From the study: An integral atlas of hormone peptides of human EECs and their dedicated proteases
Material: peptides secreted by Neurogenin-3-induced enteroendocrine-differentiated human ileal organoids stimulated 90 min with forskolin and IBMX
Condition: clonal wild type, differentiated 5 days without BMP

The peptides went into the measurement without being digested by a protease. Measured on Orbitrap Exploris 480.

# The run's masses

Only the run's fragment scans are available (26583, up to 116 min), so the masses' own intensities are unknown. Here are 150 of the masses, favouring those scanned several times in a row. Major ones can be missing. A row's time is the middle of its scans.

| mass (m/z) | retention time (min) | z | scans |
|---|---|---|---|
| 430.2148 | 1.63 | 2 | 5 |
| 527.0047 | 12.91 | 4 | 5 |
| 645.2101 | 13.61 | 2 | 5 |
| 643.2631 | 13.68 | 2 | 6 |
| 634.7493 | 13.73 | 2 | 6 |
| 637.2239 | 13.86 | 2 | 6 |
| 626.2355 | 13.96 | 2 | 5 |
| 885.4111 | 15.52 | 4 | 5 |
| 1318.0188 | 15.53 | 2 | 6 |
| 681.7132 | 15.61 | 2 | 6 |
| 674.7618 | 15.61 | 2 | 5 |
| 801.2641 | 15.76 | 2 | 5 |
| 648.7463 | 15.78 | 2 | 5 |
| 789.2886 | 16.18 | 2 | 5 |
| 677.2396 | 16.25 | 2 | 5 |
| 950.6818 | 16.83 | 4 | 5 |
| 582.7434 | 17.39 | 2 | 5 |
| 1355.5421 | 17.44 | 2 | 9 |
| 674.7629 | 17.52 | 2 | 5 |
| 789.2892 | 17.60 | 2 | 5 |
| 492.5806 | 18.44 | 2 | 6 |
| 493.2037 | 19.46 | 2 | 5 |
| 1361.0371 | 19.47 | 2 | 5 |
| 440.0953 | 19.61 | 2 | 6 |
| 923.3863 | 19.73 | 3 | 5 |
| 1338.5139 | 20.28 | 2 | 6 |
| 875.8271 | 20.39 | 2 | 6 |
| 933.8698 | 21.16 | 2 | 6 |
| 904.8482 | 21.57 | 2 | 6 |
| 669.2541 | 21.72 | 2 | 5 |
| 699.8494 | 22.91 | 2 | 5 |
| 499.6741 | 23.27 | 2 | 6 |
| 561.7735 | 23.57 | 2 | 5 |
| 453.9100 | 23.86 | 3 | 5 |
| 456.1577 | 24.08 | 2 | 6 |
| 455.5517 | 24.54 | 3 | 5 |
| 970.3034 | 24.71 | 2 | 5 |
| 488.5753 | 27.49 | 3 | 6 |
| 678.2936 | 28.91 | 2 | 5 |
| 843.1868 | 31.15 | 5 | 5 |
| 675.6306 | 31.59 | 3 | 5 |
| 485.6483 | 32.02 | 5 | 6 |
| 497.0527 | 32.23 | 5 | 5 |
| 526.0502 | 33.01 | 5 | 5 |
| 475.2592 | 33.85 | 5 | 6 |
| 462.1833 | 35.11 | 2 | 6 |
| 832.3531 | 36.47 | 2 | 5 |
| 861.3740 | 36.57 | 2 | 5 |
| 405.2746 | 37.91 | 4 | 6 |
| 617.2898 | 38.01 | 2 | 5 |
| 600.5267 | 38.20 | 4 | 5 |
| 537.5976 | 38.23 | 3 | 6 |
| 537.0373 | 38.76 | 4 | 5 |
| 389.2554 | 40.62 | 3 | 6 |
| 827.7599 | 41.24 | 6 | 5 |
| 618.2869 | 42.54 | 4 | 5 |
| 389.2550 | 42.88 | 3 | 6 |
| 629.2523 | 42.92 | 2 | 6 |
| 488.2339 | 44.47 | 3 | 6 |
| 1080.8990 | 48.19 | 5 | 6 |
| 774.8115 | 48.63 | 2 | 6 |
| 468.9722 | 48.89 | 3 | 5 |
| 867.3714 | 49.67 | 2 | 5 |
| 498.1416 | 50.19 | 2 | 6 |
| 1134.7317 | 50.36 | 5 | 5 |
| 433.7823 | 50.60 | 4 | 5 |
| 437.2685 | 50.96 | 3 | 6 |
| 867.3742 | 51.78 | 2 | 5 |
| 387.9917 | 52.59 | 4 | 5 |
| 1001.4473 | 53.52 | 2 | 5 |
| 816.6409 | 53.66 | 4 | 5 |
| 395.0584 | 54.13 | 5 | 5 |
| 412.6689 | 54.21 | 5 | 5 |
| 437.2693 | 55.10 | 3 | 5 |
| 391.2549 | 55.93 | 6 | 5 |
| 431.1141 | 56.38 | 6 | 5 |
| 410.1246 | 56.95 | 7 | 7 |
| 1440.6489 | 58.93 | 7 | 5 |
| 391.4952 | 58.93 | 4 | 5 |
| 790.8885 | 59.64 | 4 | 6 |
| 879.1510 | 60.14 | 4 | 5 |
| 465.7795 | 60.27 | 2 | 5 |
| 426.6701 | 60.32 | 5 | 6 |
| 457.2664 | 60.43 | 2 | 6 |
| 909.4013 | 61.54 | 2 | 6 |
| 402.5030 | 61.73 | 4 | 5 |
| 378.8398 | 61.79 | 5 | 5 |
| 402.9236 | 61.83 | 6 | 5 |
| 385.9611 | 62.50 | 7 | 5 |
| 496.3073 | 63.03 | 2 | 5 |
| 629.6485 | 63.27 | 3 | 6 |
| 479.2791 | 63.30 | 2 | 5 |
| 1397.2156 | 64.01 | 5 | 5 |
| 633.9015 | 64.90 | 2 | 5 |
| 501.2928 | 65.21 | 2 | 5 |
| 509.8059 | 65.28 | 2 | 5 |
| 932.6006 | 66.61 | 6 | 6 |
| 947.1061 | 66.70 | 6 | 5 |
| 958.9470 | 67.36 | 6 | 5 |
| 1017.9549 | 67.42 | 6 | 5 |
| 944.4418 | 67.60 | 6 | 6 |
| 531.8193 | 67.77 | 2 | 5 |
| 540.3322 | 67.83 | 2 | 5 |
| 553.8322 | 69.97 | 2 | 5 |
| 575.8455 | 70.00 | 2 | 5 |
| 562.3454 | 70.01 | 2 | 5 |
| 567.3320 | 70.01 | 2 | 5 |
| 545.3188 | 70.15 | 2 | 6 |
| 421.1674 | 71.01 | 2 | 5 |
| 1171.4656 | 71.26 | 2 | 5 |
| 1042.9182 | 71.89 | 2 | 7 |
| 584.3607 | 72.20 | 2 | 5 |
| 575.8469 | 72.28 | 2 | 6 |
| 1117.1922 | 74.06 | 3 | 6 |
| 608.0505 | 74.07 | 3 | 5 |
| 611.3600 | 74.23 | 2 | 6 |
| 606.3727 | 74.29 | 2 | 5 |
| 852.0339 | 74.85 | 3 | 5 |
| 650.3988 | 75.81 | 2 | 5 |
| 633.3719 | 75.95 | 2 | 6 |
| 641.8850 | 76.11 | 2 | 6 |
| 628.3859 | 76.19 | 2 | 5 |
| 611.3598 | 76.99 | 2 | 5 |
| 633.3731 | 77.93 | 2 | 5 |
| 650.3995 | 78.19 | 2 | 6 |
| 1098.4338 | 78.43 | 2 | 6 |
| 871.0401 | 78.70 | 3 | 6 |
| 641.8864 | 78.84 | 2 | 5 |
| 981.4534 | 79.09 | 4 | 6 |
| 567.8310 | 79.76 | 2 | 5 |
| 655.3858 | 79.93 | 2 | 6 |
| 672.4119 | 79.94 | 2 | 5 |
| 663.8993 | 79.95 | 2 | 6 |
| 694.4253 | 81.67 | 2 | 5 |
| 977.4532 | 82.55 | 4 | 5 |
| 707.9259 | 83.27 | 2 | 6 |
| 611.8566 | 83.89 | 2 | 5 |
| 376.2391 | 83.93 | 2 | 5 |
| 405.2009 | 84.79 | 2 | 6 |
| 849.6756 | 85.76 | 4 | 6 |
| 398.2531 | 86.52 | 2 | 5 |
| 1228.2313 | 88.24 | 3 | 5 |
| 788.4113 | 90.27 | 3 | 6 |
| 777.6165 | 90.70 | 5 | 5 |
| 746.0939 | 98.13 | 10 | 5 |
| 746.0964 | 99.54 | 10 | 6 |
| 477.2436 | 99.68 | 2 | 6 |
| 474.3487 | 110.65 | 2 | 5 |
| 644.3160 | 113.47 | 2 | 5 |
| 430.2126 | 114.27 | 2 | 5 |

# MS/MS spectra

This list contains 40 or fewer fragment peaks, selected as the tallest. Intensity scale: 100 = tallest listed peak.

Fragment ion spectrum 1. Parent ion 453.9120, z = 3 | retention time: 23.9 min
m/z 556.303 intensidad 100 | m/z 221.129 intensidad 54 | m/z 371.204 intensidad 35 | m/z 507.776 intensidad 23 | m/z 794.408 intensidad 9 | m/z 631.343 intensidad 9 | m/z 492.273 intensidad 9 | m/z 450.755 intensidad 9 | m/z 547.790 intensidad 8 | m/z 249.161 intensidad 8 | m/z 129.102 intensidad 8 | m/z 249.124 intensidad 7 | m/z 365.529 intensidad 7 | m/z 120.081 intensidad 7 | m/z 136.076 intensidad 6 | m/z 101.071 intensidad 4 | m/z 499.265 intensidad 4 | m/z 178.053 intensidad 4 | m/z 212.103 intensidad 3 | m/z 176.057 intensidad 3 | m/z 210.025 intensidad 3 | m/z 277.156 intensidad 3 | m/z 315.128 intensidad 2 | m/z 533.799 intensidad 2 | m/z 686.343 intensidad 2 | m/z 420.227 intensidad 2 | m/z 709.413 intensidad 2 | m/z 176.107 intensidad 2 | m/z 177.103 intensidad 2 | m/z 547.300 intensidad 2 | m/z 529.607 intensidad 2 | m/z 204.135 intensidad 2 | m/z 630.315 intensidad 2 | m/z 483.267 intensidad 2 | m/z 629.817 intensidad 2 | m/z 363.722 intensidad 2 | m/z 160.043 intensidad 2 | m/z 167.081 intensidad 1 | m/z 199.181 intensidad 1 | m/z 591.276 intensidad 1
Proposed peptide: TFPNSSPGLRRQ
Estimated probability: 90%
Labelled peaks: y10++ (556.30), a2 (221.13), y10+++ (371.20), y9++ (507.78), y8++ (450.76), y10-NH3++ (547.79), b2 (249.12), F immonium (120.08), Q immonium (101.07), y9-NH3++ (499.27), internal PN (212.10), y11+++ (420.23), y6-NH3 (709.41), y10-H2O++ (547.30), y6++ (363.72)

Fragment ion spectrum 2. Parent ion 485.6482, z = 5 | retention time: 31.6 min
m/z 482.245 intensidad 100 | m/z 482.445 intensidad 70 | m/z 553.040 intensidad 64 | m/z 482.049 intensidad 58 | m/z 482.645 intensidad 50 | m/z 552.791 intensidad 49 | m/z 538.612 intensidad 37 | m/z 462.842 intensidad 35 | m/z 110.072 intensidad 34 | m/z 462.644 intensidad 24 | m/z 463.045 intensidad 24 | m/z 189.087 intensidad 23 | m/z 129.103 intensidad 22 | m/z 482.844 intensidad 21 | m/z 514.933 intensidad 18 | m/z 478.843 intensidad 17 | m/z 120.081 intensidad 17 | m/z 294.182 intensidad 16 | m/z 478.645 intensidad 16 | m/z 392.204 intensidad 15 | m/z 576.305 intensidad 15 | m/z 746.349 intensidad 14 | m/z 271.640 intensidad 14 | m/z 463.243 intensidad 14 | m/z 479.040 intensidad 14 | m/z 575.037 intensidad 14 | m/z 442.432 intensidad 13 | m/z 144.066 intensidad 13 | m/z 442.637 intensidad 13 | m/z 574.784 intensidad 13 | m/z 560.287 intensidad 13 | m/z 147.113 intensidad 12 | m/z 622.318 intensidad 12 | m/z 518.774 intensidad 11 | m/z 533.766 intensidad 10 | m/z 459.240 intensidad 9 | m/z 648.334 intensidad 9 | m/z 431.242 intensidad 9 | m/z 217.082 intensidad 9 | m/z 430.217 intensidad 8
Proposed peptide: DTHKSEIAHRFKDLGEEHFK
Estimated probability: 99%
Labelled peaks: parent-H2O^5 M+1 (482.25), parent-H2O^5 M+2 (482.45), parent-H2O^5 (482.05), parent-H2O^5 M+3 (482.65), y13+++ (538.61), y19^5 M+1 (462.84), H immonium (110.07), y19^5 (462.64), y19^5 M+2 (463.05), a2 (189.09), y1-H2O (129.10), y12+++ (514.93), F immonium (120.08), y2 (294.18), y14+++ (576.31), y6 (746.35), y4-H2O++ (271.64), y19^5 M+3 (463.24), y18^5 (442.43), y18^5 M+1 (442.64), y4 (560.29), y1 (147.11), b16+++ (622.32), y16+++ (648.33), y3 (431.24), b2 (217.08), y7++ (430.22)

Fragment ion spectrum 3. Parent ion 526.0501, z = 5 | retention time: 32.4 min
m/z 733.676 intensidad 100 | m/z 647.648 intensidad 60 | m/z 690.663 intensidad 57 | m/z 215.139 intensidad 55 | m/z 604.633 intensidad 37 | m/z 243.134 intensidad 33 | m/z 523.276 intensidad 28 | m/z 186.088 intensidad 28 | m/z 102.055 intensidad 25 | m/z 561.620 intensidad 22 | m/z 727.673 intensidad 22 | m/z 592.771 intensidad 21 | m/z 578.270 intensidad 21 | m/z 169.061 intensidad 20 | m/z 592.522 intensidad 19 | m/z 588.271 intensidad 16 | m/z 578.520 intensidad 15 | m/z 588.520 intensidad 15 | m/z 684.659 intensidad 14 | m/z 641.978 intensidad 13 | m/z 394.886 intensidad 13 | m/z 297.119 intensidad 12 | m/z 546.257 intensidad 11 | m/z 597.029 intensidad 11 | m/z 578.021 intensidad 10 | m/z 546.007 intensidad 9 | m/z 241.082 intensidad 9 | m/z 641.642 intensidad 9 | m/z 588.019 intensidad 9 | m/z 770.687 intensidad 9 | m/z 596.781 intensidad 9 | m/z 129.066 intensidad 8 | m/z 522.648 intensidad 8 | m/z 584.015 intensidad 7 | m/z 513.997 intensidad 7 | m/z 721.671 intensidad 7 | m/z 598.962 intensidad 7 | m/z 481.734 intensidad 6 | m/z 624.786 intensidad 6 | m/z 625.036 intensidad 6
Proposed peptide: LEGQEEEEDNRDSSMKLSFRAR
Estimated probability: 90%
Labelled peaks: y18+++ (733.68), y16+++ (647.65), y17+++ (690.66), a2 (215.14), y15+++ (604.63), b2 (243.13), y13+++ (523.28), internal GQ (186.09), E immonium (102.06), y14+++ (561.62), y10+++ (394.89), parent-NH3^5 (522.65)

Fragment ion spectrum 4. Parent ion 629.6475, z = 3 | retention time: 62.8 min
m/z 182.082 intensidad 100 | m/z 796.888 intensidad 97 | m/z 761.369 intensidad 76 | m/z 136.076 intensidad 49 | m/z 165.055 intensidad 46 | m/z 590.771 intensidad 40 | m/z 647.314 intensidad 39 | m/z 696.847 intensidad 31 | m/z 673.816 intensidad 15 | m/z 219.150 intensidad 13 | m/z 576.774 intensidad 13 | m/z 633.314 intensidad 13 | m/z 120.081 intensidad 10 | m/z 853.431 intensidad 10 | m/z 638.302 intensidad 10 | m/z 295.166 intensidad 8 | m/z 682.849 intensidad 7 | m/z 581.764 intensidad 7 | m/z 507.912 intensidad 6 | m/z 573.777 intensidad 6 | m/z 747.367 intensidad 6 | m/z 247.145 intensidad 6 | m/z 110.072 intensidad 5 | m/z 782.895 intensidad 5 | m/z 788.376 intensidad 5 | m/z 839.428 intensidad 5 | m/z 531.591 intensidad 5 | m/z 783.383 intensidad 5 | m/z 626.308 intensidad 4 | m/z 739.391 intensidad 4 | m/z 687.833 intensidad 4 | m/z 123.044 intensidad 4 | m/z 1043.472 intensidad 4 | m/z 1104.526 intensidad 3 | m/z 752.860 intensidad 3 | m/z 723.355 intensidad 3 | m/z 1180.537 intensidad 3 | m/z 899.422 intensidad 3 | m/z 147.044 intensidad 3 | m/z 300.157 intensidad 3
Proposed peptide: FVNQHLC[+57.0215]GSHLVEALY
Estimated probability: 99%
Labelled peaks: y1 (182.08), b14++ (796.89), b13++ (761.37), Y immonium (136.08), b10++ (590.77), b11++ (647.31), b12++ (696.85), a2 (219.15), F immonium (120.08), b15++ (853.43), b11-H2O++ (638.30), y2 (295.17), b10-H2O++ (581.76), b2 (247.15), H immonium (110.07), b14-NH3++ (788.38), b5 (626.31), b6 (739.39), b9 (1043.47), b13-NH3++ (752.86), b10 (1180.54), b7 (899.42), internal VEA (300.16)

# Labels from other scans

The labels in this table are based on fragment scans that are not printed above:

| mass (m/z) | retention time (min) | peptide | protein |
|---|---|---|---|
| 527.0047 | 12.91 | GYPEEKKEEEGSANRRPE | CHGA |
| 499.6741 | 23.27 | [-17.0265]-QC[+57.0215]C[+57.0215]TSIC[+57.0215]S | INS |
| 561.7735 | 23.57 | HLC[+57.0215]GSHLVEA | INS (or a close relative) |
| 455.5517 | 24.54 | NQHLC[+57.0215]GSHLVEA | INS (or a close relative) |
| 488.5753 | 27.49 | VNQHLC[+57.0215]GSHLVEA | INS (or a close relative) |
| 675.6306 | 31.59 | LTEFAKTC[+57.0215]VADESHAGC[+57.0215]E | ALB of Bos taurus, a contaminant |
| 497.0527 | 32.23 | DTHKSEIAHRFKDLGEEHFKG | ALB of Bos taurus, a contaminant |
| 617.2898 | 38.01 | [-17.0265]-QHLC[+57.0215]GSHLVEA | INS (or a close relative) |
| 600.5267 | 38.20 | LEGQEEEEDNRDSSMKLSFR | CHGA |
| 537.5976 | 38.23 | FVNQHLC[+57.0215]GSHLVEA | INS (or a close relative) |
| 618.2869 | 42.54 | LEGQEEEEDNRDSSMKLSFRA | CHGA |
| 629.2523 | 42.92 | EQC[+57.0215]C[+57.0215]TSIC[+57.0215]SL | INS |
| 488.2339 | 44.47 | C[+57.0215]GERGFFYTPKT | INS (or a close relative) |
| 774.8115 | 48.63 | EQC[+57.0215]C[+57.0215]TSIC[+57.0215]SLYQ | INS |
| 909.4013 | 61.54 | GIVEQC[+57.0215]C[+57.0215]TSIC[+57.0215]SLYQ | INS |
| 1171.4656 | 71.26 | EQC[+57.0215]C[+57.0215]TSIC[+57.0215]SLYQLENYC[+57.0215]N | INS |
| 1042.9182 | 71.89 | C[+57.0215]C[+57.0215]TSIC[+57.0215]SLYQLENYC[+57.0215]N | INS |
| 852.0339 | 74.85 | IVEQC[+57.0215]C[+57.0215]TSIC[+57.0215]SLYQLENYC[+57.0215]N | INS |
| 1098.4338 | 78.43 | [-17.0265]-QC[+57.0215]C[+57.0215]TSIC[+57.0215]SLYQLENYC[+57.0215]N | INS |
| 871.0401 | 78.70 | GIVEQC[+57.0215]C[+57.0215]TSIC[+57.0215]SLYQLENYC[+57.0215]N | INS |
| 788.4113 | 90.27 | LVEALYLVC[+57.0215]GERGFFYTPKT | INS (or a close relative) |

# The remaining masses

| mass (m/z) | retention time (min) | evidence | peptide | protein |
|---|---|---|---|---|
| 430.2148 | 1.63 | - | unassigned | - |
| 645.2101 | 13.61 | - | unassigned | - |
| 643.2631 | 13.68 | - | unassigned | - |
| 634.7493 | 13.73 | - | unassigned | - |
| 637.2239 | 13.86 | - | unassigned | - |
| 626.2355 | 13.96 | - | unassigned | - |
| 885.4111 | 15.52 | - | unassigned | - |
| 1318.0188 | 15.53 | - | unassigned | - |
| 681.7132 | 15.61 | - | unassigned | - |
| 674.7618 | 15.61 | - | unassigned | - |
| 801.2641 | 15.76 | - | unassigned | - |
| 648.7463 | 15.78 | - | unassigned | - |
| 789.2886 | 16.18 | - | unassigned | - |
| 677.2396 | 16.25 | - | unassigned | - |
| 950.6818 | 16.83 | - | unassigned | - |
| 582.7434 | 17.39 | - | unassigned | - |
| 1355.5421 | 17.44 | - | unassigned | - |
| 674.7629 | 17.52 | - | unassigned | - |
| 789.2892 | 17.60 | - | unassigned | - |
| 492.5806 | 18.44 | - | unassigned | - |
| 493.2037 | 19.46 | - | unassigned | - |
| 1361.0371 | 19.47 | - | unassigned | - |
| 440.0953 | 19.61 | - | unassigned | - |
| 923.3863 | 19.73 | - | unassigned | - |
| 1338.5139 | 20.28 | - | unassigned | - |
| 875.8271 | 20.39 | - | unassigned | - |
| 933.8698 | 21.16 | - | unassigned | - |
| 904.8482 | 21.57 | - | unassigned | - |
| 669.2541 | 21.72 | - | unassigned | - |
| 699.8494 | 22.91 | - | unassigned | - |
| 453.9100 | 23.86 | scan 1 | TFPNSSPGLRRQ | CDH1 |
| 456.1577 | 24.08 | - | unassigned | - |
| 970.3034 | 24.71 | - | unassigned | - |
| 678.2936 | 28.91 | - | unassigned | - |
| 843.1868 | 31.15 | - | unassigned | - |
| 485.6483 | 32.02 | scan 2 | DTHKSEIAHRFKDLGEEHFK | ALB of Bos taurus, a contaminant |
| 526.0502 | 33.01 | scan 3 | LEGQEEEEDNRDSSMKLSFRAR | CHGA |
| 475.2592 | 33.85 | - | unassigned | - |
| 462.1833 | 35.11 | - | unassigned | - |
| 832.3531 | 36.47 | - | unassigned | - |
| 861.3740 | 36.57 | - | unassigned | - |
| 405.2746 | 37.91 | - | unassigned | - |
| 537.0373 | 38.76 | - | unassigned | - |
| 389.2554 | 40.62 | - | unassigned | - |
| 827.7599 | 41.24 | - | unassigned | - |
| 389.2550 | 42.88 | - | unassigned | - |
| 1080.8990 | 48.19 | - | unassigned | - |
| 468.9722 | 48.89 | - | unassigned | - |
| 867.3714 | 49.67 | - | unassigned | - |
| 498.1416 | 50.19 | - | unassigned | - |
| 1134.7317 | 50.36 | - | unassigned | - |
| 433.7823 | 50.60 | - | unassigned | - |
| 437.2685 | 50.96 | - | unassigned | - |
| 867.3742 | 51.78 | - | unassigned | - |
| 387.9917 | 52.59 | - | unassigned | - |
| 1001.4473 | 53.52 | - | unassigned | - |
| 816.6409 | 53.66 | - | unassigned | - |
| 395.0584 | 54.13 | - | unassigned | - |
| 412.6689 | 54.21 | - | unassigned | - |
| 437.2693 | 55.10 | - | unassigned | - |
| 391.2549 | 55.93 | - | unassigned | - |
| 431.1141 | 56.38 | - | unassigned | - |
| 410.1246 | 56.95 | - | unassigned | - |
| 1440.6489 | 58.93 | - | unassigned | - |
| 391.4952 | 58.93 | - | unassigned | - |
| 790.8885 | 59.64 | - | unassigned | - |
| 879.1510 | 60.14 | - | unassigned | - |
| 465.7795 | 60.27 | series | likely a PEG-type polymer or detergent, one of a series 44.026 Da apart in neutral mass | - |
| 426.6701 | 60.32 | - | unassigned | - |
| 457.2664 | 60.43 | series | likely a PEG-type polymer or detergent, one of a series 44.026 Da apart in neutral mass | - |
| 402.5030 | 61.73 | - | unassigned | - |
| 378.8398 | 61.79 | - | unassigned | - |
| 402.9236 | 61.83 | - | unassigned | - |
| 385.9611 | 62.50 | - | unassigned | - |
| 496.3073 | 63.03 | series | likely a PEG-type polymer or detergent, one of a series 44.026 Da apart in neutral mass | - |
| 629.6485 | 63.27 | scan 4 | FVNQHLC[+57.0215]GSHLVEALY | INS (or a close relative) |
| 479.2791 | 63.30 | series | likely a PEG-type polymer or detergent, one of a series 44.026 Da apart in neutral mass | - |
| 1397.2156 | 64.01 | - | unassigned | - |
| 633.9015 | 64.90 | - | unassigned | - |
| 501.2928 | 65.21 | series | likely a PEG-type polymer or detergent, one of a series 44.026 Da apart in neutral mass | - |
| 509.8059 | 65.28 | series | likely a PEG-type polymer or detergent, one of a series 44.026 Da apart in neutral mass | - |
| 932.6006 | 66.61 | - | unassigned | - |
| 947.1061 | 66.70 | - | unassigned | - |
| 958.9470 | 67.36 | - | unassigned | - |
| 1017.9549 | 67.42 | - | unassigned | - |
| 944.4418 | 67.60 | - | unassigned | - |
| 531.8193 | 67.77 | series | likely a PEG-type polymer or detergent, one of a series 44.026 Da apart in neutral mass | - |
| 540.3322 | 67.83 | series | likely a PEG-type polymer or detergent, one of a series 44.026 Da apart in neutral mass | - |
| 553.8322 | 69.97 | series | likely a PEG-type polymer or detergent, one of a series 44.026 Da apart in neutral mass | - |
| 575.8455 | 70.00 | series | likely a PEG-type polymer or detergent, one of a series 44.026 Da apart in neutral mass | - |
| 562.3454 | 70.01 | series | likely a PEG-type polymer or detergent, one of a series 44.026 Da apart in neutral mass | - |
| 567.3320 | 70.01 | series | likely a PEG-type polymer or detergent, one of a series 44.026 Da apart in neutral mass | - |
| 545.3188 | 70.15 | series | likely a PEG-type polymer or detergent, one of a series 44.026 Da apart in neutral mass | - |
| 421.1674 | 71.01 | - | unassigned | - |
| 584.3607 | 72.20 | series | likely a PEG-type polymer or detergent, one of a series 44.026 Da apart in neutral mass | - |
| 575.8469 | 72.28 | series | likely a PEG-type polymer or detergent, one of a series 44.026 Da apart in neutral mass | - |
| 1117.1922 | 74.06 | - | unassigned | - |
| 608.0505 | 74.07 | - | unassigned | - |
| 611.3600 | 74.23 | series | likely a PEG-type polymer or detergent, one of a series 44.026 Da apart in neutral mass | - |
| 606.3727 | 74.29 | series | likely a PEG-type polymer or detergent, one of a series 44.026 Da apart in neutral mass | - |
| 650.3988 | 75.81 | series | likely a PEG-type polymer or detergent, one of a series 44.026 Da apart in neutral mass | - |
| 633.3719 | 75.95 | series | likely a PEG-type polymer or detergent, one of a series 44.026 Da apart in neutral mass | - |
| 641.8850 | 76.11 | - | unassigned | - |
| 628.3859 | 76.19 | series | likely a PEG-type polymer or detergent, one of a series 44.026 Da apart in neutral mass | - |
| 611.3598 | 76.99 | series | likely a PEG-type polymer or detergent, one of a series 44.026 Da apart in neutral mass | - |
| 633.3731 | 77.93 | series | likely a PEG-type polymer or detergent, one of a series 44.026 Da apart in neutral mass | - |
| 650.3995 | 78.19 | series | likely a PEG-type polymer or detergent, one of a series 44.026 Da apart in neutral mass | - |
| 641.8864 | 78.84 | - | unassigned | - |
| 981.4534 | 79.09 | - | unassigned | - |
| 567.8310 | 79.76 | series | likely a PEG-type polymer or detergent, one of a series 44.026 Da apart in neutral mass | - |
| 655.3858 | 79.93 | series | likely a PEG-type polymer or detergent, one of a series 44.026 Da apart in neutral mass | - |
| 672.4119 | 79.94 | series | likely a PEG-type polymer or detergent, one of a series 44.026 Da apart in neutral mass | - |
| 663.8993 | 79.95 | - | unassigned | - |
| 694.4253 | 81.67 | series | likely a PEG-type polymer or detergent, one of a series 44.026 Da apart in neutral mass | - |
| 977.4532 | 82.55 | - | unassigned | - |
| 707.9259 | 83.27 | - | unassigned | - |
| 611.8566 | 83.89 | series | likely a PEG-type polymer or detergent, one of a series 44.026 Da apart in neutral mass | - |
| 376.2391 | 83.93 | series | likely a PEG-type polymer or detergent, one of a series 44.026 Da apart in neutral mass | - |
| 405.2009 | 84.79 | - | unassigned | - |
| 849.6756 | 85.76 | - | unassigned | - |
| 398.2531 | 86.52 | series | likely a PEG-type polymer or detergent, one of a series 44.026 Da apart in neutral mass | - |
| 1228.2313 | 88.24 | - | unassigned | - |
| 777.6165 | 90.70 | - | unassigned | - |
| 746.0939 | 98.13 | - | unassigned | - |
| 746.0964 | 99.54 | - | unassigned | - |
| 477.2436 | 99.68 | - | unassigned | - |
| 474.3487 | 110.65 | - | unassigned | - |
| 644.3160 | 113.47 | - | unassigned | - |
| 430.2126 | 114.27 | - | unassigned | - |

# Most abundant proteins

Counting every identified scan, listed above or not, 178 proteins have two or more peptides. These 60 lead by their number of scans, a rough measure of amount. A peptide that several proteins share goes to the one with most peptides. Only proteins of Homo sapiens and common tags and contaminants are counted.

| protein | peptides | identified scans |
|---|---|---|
| Chromogranin-A (CHGA, P10645) | 337 | 532 |
| Albumin (ALB, P02769, Bos taurus), a common contaminant | 364 | 474 |
| Insulin (INS, P01308) | 166 | 464 |
| Keratin, type II cytoskeletal 8 (KRT8, P05787) | 224 | 248 |
| Mucin-6 (MUC6, Q6W4X9) | 157 | 188 |
| Somatostatin (SST, P61278) | 63 | 76 |
| Actin, cytoplasmic 1 (ACTB, P60709) | 63 | 75 |
| Polymeric immunoglobulin receptor (PIGR, P01833) | 64 | 71 |
| Insulin-like growth factor-binding protein 3 (IGFBP3, P17936) | 47 | 58 |
| Keratin, type I cytoskeletal 18 (KRT18, P05783) | 52 | 57 |
| Retinoic acid receptor responder protein 1 (RARRES1, P49788) | 42 | 47 |
| Glyceraldehyde-3-phosphate dehydrogenase (GAPDH, P04406) | 37 | 45 |
| Secretogranin-1 (CHGB, P05060) | 32 | 36 |
| Pyruvate kinase PKM (PKM, P14618) | 31 | 35 |
| Retinoic acid-induced protein 3 (GPRC5A, Q8NFJ5) | 20 | 33 |
| Serine protease inhibitor Kazal-type 4 (SPINK4, O60575) | 14 | 33 |
| Keratin, type I cytoskeletal 19 (KRT19, P08727) | 27 | 29 |
| Histone H2B type 1-C/E/F/G/I (H2BC4, P62807) (or a close relative) | 24 | 24 |
| Cadherin-1 (CDH1, P12830) | 12 | 23 |
| Neuroendocrine protein 7B2 (SCG5, P05408) | 17 | 21 |
| Phosphoglycerate kinase 1 (PGK1, P00558) | 13 | 20 |
| Serotransferrin (TF, Q29443, Bos taurus), a common contaminant | 15 | 19 |
| Olfactomedin-4 (OLFM4, Q6UX06) | 14 | 19 |
| Histone H3.1 (H3C1, P68431) | 18 | 18 |
| Growth/differentiation factor 15 (GDF15, Q99988) | 16 | 18 |
| Histone H2A type 1-D (H2AC7, P20671) (or a close relative) | 16 | 17 |
| Tubulin beta chain (TUBB, P07437) | 16 | 17 |
| Ezrin (EZR, P15311) | 16 | 16 |
| CD59 glycoprotein (CD59, P13987) | 15 | 16 |
| Basement membrane-specific heparan sulfate proteoglycan core protein (HSPG2, P98160) | 15 | 16 |
| Histone H4 (H4C1, P62805) | 14 | 16 |
| ProSAAS (PCSK1N, Q9UHG2) | 12 | 16 |
| Kallikrein-6 (KLK6, Q92876) | 12 | 16 |
| Protein S100-A6 (S100A6, P06703) | 15 | 15 |
| Golgi membrane protein 1 (GOLM1, Q8NBJ4) | 14 | 15 |
| Tubulin alpha-1B chain (TUBA1B, P68363) (or a close relative) | 13 | 15 |
| Left-right determination factor 1 (LEFTY1, O75610) | 13 | 13 |
| Beta-2-microglobulin (B2M, P61769) | 13 | 13 |
| Mucin-13 (MUC13, Q9H3R2) | 7 | 13 |
| Trefoil factor 3 (TFF3, Q07654) | 10 | 12 |
| Alpha-enolase (ENO1, P06733) | 11 | 11 |
| C-X-C motif chemokine 5 (CXCL5, P42830) | 11 | 11 |
| Catalase (CAT, P00432, Bos taurus), a common contaminant | 8 | 11 |
| Prostasin (PRSS8, Q16651) | 6 | 10 |
| Syndecan-1 (SDC1, P18827) | 6 | 9 |
| Large ribosomal subunit protein eL8 (RPL7A, P62424) | 6 | 9 |
| Beta-1,3-N-acetylglucosaminyltransferase lunatic fringe (LFNG, Q8NES3) | 5 | 9 |
| Epidermal growth factor receptor kinase substrate 8-like protein 2 (EPS8L2, Q9H6S3) | 8 | 8 |
| Large ribosomal subunit protein uL18 (RPL5, P46777) | 8 | 8 |
| Lysozyme C (LYZ, P61626) | 7 | 8 |
| Transforming growth factor-beta-induced protein ig-h3 (TGFBI, Q15582) | 7 | 7 |
| FXYD domain-containing ion transport regulator 3 (FXYD3, Q14802) | 7 | 7 |
| Melanoma-derived growth regulatory protein (MIA, Q16674) | 7 | 7 |
| Complement factor B (CFB, P00751) | 7 | 7 |
| Apolipoprotein A-I (APOA1, P15497, Bos taurus), a common contaminant | 7 | 7 |
| Cofilin-1 (CFL1, P23528) | 6 | 7 |
| Noggin (NOG, Q13253) | 6 | 7 |
| Desmoglein-2 (DSG2, Q14126) | 6 | 7 |
| Transthyretin (TTR, O46375, Bos taurus), a common contaminant | 6 | 7 |
| Anterior gradient protein 2 homolog (AGR2, O95994) | 6 | 6 |